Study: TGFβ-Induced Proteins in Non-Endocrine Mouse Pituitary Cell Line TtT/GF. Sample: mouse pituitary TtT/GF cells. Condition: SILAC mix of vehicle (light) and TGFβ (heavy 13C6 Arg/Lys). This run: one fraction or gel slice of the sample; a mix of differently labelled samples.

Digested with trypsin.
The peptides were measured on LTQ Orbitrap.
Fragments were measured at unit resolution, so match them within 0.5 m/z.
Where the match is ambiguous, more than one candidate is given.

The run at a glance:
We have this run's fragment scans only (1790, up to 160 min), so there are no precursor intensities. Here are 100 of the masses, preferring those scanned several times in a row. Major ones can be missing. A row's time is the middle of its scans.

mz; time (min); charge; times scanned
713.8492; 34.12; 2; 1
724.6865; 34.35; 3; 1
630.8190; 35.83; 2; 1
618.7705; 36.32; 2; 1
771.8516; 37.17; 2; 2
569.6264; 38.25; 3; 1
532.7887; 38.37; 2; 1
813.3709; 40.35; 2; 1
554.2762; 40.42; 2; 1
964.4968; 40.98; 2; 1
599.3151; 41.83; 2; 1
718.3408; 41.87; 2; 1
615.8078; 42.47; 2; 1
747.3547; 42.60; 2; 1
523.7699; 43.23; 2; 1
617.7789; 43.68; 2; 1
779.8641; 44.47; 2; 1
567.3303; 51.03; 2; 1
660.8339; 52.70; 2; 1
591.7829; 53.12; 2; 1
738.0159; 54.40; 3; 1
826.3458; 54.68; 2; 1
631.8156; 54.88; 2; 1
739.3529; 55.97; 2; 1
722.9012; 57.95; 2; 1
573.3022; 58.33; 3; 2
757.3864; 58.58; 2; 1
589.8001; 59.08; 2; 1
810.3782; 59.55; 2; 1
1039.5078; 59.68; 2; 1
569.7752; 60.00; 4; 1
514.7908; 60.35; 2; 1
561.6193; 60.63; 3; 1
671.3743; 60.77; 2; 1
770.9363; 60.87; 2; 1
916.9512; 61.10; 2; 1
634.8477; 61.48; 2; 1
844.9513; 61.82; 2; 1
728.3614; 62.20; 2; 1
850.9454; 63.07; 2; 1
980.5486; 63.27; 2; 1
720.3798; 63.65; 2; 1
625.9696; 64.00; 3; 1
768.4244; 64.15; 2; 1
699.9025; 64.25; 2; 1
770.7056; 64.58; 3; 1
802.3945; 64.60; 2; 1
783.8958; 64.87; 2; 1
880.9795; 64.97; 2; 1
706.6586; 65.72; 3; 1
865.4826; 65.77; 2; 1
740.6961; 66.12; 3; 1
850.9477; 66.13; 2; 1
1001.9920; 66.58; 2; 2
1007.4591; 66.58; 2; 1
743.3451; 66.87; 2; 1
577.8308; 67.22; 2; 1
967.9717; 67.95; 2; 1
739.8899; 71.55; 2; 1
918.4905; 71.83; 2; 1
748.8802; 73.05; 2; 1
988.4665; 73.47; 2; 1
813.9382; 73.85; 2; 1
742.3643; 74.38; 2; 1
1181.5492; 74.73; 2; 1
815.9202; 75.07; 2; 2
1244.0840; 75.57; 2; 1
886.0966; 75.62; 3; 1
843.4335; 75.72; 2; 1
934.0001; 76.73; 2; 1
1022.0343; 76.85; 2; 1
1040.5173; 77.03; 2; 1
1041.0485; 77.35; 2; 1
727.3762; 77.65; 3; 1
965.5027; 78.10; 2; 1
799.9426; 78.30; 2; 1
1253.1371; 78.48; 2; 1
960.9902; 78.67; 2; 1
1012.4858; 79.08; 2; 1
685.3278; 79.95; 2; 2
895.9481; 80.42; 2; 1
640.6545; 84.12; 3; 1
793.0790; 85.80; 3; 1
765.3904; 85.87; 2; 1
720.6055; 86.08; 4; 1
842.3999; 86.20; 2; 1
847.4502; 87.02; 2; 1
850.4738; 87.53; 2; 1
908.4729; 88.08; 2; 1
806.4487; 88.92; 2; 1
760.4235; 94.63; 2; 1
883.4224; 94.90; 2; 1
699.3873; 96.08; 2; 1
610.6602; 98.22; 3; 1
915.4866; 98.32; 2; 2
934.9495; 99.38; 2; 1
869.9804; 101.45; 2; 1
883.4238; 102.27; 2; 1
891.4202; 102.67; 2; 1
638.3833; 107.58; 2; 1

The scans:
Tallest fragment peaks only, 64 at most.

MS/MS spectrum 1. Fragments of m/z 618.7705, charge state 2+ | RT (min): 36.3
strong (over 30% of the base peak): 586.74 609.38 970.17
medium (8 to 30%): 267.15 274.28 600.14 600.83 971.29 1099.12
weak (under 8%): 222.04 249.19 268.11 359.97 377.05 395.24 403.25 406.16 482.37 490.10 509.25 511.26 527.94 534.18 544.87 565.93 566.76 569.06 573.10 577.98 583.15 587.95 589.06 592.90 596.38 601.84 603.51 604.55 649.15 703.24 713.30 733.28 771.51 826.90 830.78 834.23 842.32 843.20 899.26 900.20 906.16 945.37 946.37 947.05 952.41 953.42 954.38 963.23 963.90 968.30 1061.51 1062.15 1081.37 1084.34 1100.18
Possible sequences: {"HEQEYM(ox)EVR": "99%"}
Source protein: Transmembrane emp24 domain-containing protein 2 (Tmed2, Q9R0Q3)
Annotation: precursor-H2O 2+ 609.38, y(7) 970.17, y(2) 274.28, y(8) 1099.12, b(2) 267.15, y(7) isotope 971.29, y(5) 713.30, b(7) 963.23, y(8) isotope 1100.18, y(6) 842.32, b(2)-H2O 249.19, b(3)-H2O 377.05, y(7)-H2O 952.41, b(7)-H2O 945.37, y(6) isotope 843.20

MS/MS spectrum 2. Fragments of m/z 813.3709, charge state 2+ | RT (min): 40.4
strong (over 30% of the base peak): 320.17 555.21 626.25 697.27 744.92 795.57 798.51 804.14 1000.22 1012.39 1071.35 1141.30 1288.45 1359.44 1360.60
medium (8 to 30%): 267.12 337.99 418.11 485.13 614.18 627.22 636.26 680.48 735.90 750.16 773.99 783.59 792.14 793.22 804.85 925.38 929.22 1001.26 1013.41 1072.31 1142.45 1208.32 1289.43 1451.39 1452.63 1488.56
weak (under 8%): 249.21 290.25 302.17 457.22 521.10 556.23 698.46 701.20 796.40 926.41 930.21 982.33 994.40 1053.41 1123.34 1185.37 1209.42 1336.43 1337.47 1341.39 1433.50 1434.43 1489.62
Possible sequences: {"HEAFESDLAAHQDR": "99%"}
Source protein: Alpha-actinin-4 (Actn4, P57780) (or a close relative)
Annotation: y(12) 1359.44, y(9) 1012.39, y(5) 626.25, y(11) 1288.45, y(6) 697.27, precursor-H2O 2+ 804.14, y(4) 555.21, y(13) 2+ 744.92, y(10) 1141.30, y(12) isotope 1360.60, b(9) 1000.22, b(10) 1071.35, b(3)-H2O 320.17, b(13) 1451.39, y(12) 2+ 680.48, b(8) 929.22, b(5) 614.18, y(11) isotope 1289.43, y(13)-H2O 2+ 735.90, b(2) 267.12, b(11) 1208.32, y(8) 925.38, y(9) isotope 1013.41, y(3) 418.11, b(4) 485.13, b(9) isotope 1001.26, y(10) isotope 1142.45, b(10) isotope 1072.31, b(3) 337.99, y(5) isotope 627.22, y(13) 1488.56, y(6) isotope 698.46, b(2)-H2O 249.21, y(12)-H2O 1341.39, y(4) isotope 556.23, b(11) isotope 1209.42, b(6) 701.20, y(10)-H2O 1123.34, b(12) 1336.43, b(8) isotope 930.21, b(13)-H2O 1433.50, b(10)-H2O 1053.41, y(13) isotope 1489.62, a(4) 457.22, b(9)-H2O 982.33, y(8) isotope 926.41, y(9)-H2O 994.40, y(2) 290.25, b(12) isotope 1337.47

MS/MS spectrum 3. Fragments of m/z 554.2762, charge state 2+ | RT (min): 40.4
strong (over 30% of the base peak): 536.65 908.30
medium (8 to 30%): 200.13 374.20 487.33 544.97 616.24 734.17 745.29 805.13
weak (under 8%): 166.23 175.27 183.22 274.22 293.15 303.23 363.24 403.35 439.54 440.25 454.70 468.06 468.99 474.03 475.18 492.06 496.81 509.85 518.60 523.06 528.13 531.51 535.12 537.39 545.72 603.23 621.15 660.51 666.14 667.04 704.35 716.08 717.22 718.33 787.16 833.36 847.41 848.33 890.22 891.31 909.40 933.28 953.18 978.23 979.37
Possible sequences: {"AQYEEIAQR": "99%"}
Source protein: Keratin, type II cytoskeletal 2 epidermal (KRT2, P35908, Homo sapiens) (or a close relative), a common contaminant
Annotation: y(7) 908.30, y(3) 374.20, y(6) 745.29, y(5) 616.24, b(6) 734.17, b(2) 200.13, precursor-H2O 2+ 544.97, y(4) 487.33, b(7) 805.13, y(2) 303.23, b(3) 363.24, b(8) 933.28, b(4) 492.06, b(5) 621.15, y(7) 2+ 454.70, y(7) isotope 909.40, y(8) 2+ 518.60, y(1) 175.27, b(4)-H2O 474.03, y(7)-NH3 891.31

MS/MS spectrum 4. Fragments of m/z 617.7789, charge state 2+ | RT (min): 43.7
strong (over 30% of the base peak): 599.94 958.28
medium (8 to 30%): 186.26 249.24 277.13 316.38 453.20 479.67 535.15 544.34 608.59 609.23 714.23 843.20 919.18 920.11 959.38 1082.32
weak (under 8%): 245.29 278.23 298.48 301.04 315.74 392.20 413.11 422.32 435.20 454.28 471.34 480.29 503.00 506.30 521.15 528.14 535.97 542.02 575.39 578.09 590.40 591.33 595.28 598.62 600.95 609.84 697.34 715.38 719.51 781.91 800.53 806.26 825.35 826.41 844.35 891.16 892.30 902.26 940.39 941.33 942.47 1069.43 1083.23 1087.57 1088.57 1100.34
Possible sequences: {"FEDENFHYK(+6)": "99%"}
Source protein: Peptidyl-prolyl cis-trans isomerase D (Ppid, Q9CR16)
Annotation: y(7) 958.28, y(4) 599.94, precursor-H2O 2+ 608.59, y(7) isotope 959.38, b(7) 919.18, y(6) 843.20, y(7) 2+ 479.67, y(5) 714.23, a(2) 249.24, b(2) 277.13, b(7) isotope 920.11, y(2) 316.38, y(3) 453.20, b(8) 1082.32, y(8) 2+ 544.34, y(8)-H2O 2+ 535.15, y(7)-H2O 940.39, y(4) isotope 600.95, b(8) isotope 1083.23, b(3) 392.20, y(6)-NH3 826.41, y(5) isotope 715.38, y(5)-NH3 697.34, y(6) isotope 844.35, y(8) 1087.57, b(7)-NH3 902.26, y(3) isotope 454.28, b(4) 521.15, y(8)-H2O 1069.43, y(3)-H2O 435.20, y(6)-H2O 825.35, y(8) isotope 1088.57

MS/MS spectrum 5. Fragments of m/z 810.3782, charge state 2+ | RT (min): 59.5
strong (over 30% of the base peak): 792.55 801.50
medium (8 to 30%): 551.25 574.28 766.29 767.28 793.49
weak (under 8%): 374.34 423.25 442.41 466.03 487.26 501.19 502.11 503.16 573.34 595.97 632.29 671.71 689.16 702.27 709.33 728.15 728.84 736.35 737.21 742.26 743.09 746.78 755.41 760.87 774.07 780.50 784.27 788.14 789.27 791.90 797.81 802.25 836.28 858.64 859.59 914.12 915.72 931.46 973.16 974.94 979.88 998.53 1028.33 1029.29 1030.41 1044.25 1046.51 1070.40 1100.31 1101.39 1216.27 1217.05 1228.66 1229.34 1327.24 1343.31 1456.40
Possible sequences: {"QFQDAGHFDAENIK": "99%"}
Source protein: Spectrin alpha chain, non-erythrocytic 1 (Sptan1, P16546)
Annotation: precursor-H2O 2+ 801.50, b(7)-H2O 766.29, y(10) 2+ 551.25, y(5) 574.28, y(9) 1030.41, b(9)-NH3 1029.29, b(13)-NH3 1456.40, y(10) 1101.39, b(11)-NH3 1229.34, y(7) 836.28, b(4)-H2O 501.19, b(9)-H2O 1028.33, b(12)-NH3 1343.31, y(6) 689.16, b(7) 784.27

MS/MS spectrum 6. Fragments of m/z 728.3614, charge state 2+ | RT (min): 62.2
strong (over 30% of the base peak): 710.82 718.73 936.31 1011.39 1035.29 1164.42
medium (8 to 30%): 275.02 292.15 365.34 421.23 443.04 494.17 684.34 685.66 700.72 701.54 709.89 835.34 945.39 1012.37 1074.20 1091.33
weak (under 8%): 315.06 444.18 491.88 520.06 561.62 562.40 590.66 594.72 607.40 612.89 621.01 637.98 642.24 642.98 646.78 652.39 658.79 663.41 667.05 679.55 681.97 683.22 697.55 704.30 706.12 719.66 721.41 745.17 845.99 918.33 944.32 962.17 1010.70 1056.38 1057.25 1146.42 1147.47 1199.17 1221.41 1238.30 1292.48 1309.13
Possible sequences: {"YQEVTNNLEFAK": "99%"}
Source protein: Caprin-1 (Caprin1, Q60865)
Annotation: y(10) 1164.42, y(8) 936.31, y(9) 1035.29, b(3) 421.23, y(7) 835.34, b(2) 292.15, y(4) 494.17, b(9)-NH3 1074.20, y(3) 365.34, b(8)-NH3 945.39, b(2)-NH3 275.02, b(9) 1091.33, b(4) 520.06, y(10)-H2O 1146.42, y(11) 2+ 646.78, b(10) 1238.30, y(6)-NH3 704.30, y(5) 607.40, b(8) 962.17, b(10)-NH3 1221.41, b(8)-H2O 944.32, y(8)-H2O 918.33, y(6) 721.41, b(5) 621.01

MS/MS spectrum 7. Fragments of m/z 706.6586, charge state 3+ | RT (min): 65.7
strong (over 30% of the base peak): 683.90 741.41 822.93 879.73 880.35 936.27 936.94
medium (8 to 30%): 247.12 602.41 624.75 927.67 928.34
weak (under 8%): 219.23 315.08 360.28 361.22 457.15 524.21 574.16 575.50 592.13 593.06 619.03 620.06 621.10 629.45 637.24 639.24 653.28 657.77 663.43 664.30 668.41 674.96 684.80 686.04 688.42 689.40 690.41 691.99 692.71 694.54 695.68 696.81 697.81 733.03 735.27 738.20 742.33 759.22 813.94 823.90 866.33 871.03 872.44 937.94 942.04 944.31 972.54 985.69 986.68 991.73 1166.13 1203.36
Possible sequences: {"FVINYDYPNSSEDYVHR": "99%"}
Source protein: Probable ATP-dependent RNA helicase DDX17 (Ddx17, Q501J6)
Annotation: y(15) 2+ 936.27, y(12) 2+ 741.41, y(14) 2+ 879.73, y(13) 2+ 822.93, y(11) 2+ 683.90, y(15) 3+ 624.75, y(10) 2+ 602.41, b(2) 247.12, y(15)-NH3 2+ 928.34, b(5) 637.24, a(2) 219.23, y(5) 689.40, y(10) 1203.36, y(4) 574.16, y(5) isotope 690.41, b(16) 2+ 972.54, b(3) 360.28

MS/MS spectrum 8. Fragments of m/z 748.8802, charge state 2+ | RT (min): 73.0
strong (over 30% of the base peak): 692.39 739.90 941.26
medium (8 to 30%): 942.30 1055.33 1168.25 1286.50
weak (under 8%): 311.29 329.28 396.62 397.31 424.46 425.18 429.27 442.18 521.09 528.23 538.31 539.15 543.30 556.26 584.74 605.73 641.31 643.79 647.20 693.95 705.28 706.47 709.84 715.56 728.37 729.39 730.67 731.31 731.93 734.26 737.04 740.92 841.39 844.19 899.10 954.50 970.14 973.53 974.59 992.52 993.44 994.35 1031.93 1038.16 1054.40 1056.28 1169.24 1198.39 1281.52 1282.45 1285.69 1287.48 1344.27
Possible sequences: {"QSIINPDWNFEK(+6)": "99%"}
Source protein: Vesicle-fusing ATPase (Nsf, P46460)
Annotation: precursor-H2O 2+ 739.90, y(7) 941.26, y(8) 1055.33, y(9) 1168.25, y(7) isotope 942.30, y(8) isotope 1056.28, y(5) 729.39, b(4)-NH3 425.18, b(5) 556.26, b(5)-NH3 539.15, b(3) 329.28, y(4) 543.30, b(5)-H2O 538.31, b(4) 442.18, y(9) isotope 1169.24

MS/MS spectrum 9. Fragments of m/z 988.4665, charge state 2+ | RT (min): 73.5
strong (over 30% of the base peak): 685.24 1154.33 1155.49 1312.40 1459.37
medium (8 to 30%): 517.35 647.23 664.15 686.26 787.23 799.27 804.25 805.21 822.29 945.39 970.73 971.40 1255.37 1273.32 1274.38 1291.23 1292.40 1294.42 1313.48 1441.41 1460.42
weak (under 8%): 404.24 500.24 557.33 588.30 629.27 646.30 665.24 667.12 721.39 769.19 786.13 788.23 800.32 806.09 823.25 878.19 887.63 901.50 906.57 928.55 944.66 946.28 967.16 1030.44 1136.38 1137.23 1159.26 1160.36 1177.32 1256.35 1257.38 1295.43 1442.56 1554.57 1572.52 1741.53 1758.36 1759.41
Possible sequences: {"MASNIFGTPEENPPSWAK": "99%"}
Source protein: Jupiter microtubule associated homolog 1 (Jpt1, P97825)
Annotation: y(10) 1154.33, y(6) 685.24, y(10) isotope 1155.49, y(12) 1312.40, y(13) 1459.37, b(8)-H2O 804.25, y(13) isotope 1460.42, y(12) isotope 1313.48, y(14) 2+ 787.23, b(12)-H2O 1273.32, b(8) 822.29, b(12) 1291.23, y(6) isotope 686.26, y(11) 1255.37, y(7) 799.27, y(12)-H2O 1294.42, y(13)-H2O 1441.41, b(12) isotope 1292.40, b(6)-NH3 647.23, b(6) 664.15, y(11) isotope 1256.35, b(11)-NH3 1160.36, y(7) isotope 800.32, b(11) 1177.32, b(11)-H2O 1159.26, b(8) isotope 823.25, y(5) 588.30, y(6)-H2O 667.12, b(6) isotope 665.24, b(6)-H2O 646.30, b(16)-NH3 1741.53, y(10)-H2O 1136.38, b(10)-H2O 1030.44

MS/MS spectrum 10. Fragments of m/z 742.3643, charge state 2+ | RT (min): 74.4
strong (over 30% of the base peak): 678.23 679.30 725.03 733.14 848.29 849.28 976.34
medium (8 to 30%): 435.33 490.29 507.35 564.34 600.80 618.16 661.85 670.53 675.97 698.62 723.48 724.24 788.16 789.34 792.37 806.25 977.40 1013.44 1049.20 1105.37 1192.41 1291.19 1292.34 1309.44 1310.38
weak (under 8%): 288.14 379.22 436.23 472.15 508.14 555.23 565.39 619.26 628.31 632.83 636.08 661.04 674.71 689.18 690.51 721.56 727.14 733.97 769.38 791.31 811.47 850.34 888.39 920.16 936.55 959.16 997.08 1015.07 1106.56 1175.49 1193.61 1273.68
Possible sequences: {"GSFSEQGINEFLR": "99%"}
Source protein: Protein disulfide-isomerase A6 (Pdia6, Q3TML0)
Annotation: y(7) 848.29, y(5) 678.23, y(7) isotope 849.28, y(8) 976.34, y(5) isotope 679.30, precursor-H2O 2+ 733.14, y(8) isotope 977.40, y(4) 564.34, y(9) 1105.37, b(6)-H2O 618.16, b(10) 1049.20, b(8)-H2O 788.16, b(8) 806.25, b(12) 1309.44, b(12)-NH3 1292.34, b(12) isotope 1310.38, y(10) 1192.41, y(6) 791.31, y(10)-NH3 1175.49, y(2) 288.14, b(6) 636.08, y(9) isotope 1106.56, b(9) 920.16, y(4) isotope 565.39, b(6)-H2O isotope 619.26

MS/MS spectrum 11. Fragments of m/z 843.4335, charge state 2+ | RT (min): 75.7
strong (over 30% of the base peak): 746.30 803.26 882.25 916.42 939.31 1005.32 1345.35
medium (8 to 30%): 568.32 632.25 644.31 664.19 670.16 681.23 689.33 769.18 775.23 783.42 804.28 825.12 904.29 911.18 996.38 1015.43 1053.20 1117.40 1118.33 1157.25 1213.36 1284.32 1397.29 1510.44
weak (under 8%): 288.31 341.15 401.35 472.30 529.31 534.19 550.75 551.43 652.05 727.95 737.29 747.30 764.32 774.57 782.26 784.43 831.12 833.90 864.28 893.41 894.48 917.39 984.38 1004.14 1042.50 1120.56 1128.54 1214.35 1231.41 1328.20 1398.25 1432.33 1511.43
Possible sequences: {"VINQILTEMDGMSTK(+6)": "99%"}
Source protein: Transitional endoplasmic reticulum ATPase (Vcp, Q01853)
Annotation: y(9) 1005.32, b(12) 1345.35, y(10) 1118.33, b(5) 568.32, y(6) 644.31, b(8) 911.18, y(7) 775.23, y(8) 904.29, b(6)-NH3 664.19, y(11)-H2O 1213.36, b(6) 681.23, b(10) 1157.25, y(5) 529.31, y(4) 472.30, y(3) 341.15, y(13) 2+ 737.29, b(7) 782.26, b(9) 1042.50, y(11) 1231.41, b(8)-H2O 893.41, b(7)-H2O 764.32, y(11)-H2O isotope 1214.35

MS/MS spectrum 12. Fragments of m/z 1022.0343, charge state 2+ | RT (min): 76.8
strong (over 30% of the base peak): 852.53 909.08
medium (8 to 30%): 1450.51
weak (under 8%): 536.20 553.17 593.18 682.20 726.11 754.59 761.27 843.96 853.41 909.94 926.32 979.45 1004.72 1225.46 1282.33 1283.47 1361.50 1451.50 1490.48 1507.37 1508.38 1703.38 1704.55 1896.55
Possible sequences: {"LILPVGPAGGNQMLEQYDK": "99%"}
Source protein: Protein-L-isoaspartate(D-aspartate) O-methyltransferase (Pcmt1, P23506)
Annotation: y(16) 2+ 852.53, y(17) 2+ 909.08, y(13) 1450.51, y(14) isotope 1508.38, y(14) 1507.37, y(14) 2+ 754.59, y(16) isotope 1704.55, y(16) 1703.38, y(13) isotope 1451.50, y(11) 1282.33, y(5) 682.20, b(6) 593.18, b(14) 1361.50, b(8) 761.27, y(7) 926.32, y(4) 553.17

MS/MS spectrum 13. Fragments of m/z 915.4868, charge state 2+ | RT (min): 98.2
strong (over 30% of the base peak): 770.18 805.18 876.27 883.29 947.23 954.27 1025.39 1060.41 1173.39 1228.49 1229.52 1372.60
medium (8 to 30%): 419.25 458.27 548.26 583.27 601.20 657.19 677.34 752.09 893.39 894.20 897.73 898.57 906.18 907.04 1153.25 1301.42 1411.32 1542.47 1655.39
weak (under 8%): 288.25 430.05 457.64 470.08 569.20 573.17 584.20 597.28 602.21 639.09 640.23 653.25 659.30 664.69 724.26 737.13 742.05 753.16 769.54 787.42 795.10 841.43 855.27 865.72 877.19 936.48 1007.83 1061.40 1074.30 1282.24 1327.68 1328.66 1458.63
Possible sequences: {"MVGGIAQIIAAQEEMLR": "99%"}
Source protein: Talin-1 (Tln1, P26039)
Annotation: y(9) 1060.41, y(8) 947.23, y(7) 876.27, y(12) 1372.60, y(6) 805.18, b(9) 883.29, b(8) 770.18, b(11) 1025.39, y(10) 1173.39, b(10) 954.27, y(11) 1301.42, y(5) 677.34, precursor-H2O 2+ 906.18, b(16) 1655.39, b(14) 1411.32, b(12) 1153.25, b(7) 657.19, b(5) 458.27, b(15) or y(14) 1542.47, y(4) 548.26, y(3) 419.25, b(8)-H2O 752.09, a(9) 855.27, b(7)-H2O 639.09, y(9) isotope 1061.40, a(5) 430.05, y(7) isotope 877.19, b(10)-H2O 936.48

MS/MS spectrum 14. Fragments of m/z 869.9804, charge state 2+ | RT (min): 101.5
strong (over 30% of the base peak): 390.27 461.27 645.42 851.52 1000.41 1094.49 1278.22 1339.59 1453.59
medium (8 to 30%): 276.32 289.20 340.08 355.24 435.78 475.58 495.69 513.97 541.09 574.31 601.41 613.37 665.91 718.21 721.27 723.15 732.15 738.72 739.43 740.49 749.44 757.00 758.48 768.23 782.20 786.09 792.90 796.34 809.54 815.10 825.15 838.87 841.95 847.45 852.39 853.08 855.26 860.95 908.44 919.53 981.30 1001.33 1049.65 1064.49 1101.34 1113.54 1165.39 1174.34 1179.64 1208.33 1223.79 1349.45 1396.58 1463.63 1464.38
Possible sequences: {"WVGGPEIELIAIATGGR": "99%"}
Source protein: T-complex protein 1 subunit epsilon (Cct5, P80316)
Annotation: y(15) 1453.59, y(7) 645.42, y(10) 1000.41, y(4) 390.27, y(13) 1339.59, y(5) 461.27, b(10) 1094.49, y(6) 574.31, y(8) 758.48, y(14) 1396.58, y(10) isotope 1001.33, b(9) 981.30, b(13) 1349.45, precursor-H2O 2+ 860.95, b(11) 1165.39, y(3) 289.20, b(7) 739.43, y(11) 1113.54, b(7)-H2O 721.27

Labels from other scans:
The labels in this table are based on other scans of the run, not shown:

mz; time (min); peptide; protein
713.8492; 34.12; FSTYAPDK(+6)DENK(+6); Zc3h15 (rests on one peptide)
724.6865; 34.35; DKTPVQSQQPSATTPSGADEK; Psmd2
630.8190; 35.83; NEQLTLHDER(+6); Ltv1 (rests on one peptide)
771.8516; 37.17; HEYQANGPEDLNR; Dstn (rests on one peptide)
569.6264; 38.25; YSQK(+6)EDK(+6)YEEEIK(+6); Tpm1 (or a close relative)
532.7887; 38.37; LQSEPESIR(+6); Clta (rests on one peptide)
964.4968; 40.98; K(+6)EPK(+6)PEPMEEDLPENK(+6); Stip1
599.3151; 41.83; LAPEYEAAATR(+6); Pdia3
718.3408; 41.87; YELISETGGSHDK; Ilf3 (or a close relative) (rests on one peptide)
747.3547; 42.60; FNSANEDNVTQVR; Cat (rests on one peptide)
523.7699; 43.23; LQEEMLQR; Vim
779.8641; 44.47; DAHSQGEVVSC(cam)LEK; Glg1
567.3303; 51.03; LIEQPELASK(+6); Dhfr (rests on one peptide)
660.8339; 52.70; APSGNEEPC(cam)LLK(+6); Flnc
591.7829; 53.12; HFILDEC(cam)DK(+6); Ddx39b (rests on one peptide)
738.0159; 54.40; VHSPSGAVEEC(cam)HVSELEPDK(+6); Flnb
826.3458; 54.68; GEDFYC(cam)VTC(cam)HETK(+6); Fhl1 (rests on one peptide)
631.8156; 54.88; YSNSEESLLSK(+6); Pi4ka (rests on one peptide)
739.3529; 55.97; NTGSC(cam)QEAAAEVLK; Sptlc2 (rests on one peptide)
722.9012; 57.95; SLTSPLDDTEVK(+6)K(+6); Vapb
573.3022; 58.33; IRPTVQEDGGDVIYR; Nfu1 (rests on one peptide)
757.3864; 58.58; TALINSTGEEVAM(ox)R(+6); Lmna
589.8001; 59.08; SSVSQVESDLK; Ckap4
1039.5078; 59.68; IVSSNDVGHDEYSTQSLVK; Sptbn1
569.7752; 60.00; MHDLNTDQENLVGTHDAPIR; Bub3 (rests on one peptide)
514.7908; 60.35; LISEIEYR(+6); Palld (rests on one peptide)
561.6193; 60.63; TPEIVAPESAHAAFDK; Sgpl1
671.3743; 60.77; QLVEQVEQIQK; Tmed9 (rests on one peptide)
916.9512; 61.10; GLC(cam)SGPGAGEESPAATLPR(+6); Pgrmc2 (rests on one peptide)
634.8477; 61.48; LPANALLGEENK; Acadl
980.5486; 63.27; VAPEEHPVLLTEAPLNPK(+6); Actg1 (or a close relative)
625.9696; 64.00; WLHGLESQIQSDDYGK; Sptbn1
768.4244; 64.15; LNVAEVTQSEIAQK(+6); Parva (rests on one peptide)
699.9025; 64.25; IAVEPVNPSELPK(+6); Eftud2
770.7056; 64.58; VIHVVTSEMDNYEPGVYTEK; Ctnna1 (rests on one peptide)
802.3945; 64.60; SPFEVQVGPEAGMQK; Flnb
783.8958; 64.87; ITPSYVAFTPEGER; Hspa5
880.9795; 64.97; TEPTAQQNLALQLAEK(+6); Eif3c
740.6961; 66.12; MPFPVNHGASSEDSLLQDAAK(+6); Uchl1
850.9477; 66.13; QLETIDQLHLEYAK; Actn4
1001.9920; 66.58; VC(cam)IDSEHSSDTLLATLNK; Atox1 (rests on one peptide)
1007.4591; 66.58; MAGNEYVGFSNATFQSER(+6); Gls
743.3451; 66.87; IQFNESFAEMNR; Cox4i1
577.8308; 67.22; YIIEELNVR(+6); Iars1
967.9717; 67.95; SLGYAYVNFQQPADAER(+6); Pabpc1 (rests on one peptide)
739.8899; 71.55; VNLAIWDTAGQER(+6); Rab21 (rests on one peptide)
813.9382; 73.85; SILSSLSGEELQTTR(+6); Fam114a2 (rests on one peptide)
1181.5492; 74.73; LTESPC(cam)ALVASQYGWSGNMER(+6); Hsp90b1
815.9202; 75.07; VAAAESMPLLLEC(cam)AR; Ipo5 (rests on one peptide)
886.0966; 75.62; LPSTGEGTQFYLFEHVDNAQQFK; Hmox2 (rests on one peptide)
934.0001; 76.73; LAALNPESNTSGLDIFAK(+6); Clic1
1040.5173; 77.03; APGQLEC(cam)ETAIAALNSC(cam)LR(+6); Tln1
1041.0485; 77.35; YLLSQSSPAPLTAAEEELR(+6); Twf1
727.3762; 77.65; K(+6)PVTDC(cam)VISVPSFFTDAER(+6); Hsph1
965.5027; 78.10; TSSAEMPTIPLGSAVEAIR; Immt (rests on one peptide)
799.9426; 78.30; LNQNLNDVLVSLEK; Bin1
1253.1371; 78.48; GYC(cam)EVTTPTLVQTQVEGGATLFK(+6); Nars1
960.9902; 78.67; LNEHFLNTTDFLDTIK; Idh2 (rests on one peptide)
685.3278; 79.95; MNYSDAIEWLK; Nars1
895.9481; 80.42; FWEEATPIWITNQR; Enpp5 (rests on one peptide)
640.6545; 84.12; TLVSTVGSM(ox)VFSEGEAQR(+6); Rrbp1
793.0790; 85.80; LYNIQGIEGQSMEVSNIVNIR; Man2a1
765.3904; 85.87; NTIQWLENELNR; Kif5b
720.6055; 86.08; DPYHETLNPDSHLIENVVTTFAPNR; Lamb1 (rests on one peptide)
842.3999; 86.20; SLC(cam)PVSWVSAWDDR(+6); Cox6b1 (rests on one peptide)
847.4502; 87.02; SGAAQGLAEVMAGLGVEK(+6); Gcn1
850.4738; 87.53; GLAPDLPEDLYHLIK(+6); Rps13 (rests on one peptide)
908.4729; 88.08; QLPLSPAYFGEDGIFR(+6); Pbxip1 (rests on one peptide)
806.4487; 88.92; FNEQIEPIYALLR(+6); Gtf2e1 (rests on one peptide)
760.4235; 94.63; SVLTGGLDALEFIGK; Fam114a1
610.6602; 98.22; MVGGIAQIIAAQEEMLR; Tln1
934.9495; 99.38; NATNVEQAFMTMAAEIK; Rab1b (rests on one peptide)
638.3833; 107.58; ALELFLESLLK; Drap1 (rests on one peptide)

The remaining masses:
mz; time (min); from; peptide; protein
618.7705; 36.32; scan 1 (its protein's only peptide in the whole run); HEQEYM(ox)EVR; Tmed2 (rests on one peptide)
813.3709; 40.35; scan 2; HEAFESDLAAHQDR; Actn4 (or a close relative)
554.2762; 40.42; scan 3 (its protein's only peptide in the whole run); AQYEEIAQR; KRT2 of Homo sapiens (or a close relative), a contaminant (rests on one peptide)
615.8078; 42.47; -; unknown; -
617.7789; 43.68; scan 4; FEDENFHYK(+6); Ppid
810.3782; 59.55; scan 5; QFQDAGHFDAENIK; Sptan1
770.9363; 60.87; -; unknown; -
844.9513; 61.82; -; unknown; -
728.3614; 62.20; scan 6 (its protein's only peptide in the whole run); YQEVTNNLEFAK; Caprin1 (rests on one peptide)
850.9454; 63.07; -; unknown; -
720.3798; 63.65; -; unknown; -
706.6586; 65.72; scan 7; FVINYDYPNSSEDYVHR; Ddx17
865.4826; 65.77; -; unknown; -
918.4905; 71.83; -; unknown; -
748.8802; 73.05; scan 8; QSIINPDWNFEK(+6); Nsf
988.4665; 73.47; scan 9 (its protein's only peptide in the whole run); MASNIFGTPEENPPSWAK; Jpt1 (rests on one peptide)
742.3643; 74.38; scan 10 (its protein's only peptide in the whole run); GSFSEQGINEFLR; Pdia6 (rests on one peptide)
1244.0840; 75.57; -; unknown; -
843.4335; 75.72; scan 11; VINQILTEMDGMSTK(+6); Vcp
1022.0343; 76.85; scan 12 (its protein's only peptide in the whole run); LILPVGPAGGNQMLEQYDK; Pcmt1 (rests on one peptide)
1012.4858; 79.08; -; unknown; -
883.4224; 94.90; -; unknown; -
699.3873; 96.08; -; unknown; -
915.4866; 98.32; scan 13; MVGGIAQIIAAQEEMLR; Tln1
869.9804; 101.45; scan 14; WVGGPEIELIAIATGGR; Cct5
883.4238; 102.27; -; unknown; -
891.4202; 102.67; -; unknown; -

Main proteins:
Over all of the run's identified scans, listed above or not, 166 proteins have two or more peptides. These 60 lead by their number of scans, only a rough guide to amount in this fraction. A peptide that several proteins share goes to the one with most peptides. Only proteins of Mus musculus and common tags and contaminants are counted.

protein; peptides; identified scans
Vimentin (Vim, P20152); 5; 94
Actin, cytoplasmic 2 (Actg1, P63260) (or a close relative); 2; 35
Plectin (Plec, Q9QXS1); 14; 23
Talin-1 (Tln1, P26039); 10; 22
Alpha-enolase (Eno1, P17182) (or a close relative); 2; 19
Myosin-9 (Myh9, Q8VDD5); 7; 17
Spectrin beta chain, non-erythrocytic 1 (Sptbn1, Q62261); 8; 13
Filamin-B (Flnb, Q80X90); 6; 13
Fibronectin (Fn1, P11276); 5; 12
Endoplasmic reticulum chaperone BiP (Hspa5, P20029); 5; 11
Cofilin-1 (Cfl1, P18760); 4; 11
Spectrin alpha chain, non-erythrocytic 1 (Sptan1, P16546); 8; 10
Ribosome-binding protein 1 (Rrbp1, Q99PL5); 4; 10
Alpha-actinin-4 (Actn4, P57780); 7; 9
Filamin-A (Flna, Q8BTM8); 5; 9
Annexin A2 (Anxa2, P07356); 3; 9
Phosphoglycerate kinase 1 (Pgk1, P09411); 2; 9
Clathrin heavy chain 1 (Cltc, Q68FD5); 4; 8
AHNAK nucleoprotein (Ahnak, E9Q616); 5; 7
14-3-3 protein beta/alpha (Ywhab, Q9CQV8); 4; 7
Vigilin (Hdlbp, Q8VDJ3); 4; 7
Bifunctional glutamate/proline--tRNA ligase (Eprs1, Q8CGC7); 3; 7
Dolichyl-diphosphooligosaccharide--protein glycosyltransferase subunit 2 (Rpn2, Q9DBG6); 2; 7
Nestin (Nes, Q6P5H2); 5; 6
Ras GTPase-activating-like protein IQGAP1 (Iqgap1, Q9JKF1); 4; 6
Gelsolin (Gsn, P13020); 3; 6
Heat shock protein HSP 90-beta (Hsp90ab1, P11499); 3; 6
Ribonuclease inhibitor (Rnh1, Q91VI7); 3; 6
Serpin H1 (Serpinh1, P19324); 3; 6
Small ribosomal subunit protein uS2 (Rpsa, P14206); 3; 6
Prelamin-A/C (Lmna, P48678); 2; 6
Alpha-actinin-1 (Actn1, Q7TPR4); 2; 6
26S proteasome non-ATPase regulatory subunit 2 (Psmd2, Q8VDM4); 2; 6
Ubiquitin carboxyl-terminal hydrolase isozyme L1 (Uchl1, Q9R0P9); 2; 6
60 kDa heat shock protein, mitochondrial (Hspd1, P63038); 4; 5
Cytoplasmic dynein 1 heavy chain 1 (Dync1h1, Q9JHU4); 4; 5
Transcription intermediary factor 1-beta (Trim28, Q62318); 3; 5
Protein disulfide-isomerase A3 (Pdia3, P27773); 3; 5
Actin-related protein 3 (Actr3, Q99JY9); 3; 5
Staphylococcal nuclease domain-containing protein 1 (Snd1, Q78PY7); 3; 5
Septin-9 (Septin9, Q80UG5); 3; 5
Serine-threonine kinase receptor-associated protein (Strap, Q9Z1Z2); 3; 5
Poly(rC)-binding protein 1 (Pcbp1, P60335); 2; 5
Endoplasmin (Hsp90b1, P08113); 2; 5
Filamin-C (Flnc, Q8VHX6); 2; 5
Actin, aortic smooth muscle (Acta2, P62737) (or a close relative); 2; 5
Annexin A8 (Anxa8, O35640); 2; 5
ERO1-like protein alpha (Ero1a, Q8R180); 2; 5
Sideroflexin-1 (Sfxn1, Q99JR1); 3; 4
Electron transfer flavoprotein subunit alpha, mitochondrial (Etfa, Q99LC5); 3; 4
Serine/threonine-protein phosphatase 2A 65 kDa regulatory subunit A alpha isoform (Ppp2r1a, Q76MZ3); 3; 4
Nucleoprotein TPR (Tpr, F6ZDS4); 3; 4
T-complex protein 1 subunit theta (Cct8, P42932); 3; 4
Collagen alpha-2(I) chain (Col1a2, Q01149); 3; 4
Cysteine--tRNA ligase, cytoplasmic (Cars1, Q9ER72); 3; 4
Valine--tRNA ligase (Vars1, Q9Z1Q9); 3; 4
H/ACA ribonucleoprotein complex subunit DKC1 (Dkc1, Q9ESX5); 2; 4
Eukaryotic initiation factor 4A-I (Eif4a1, P60843); 2; 4
Calnexin (Canx, P35564); 2; 4
Golgin subfamily A member 5 (Golga5, Q9QYE6); 2; 4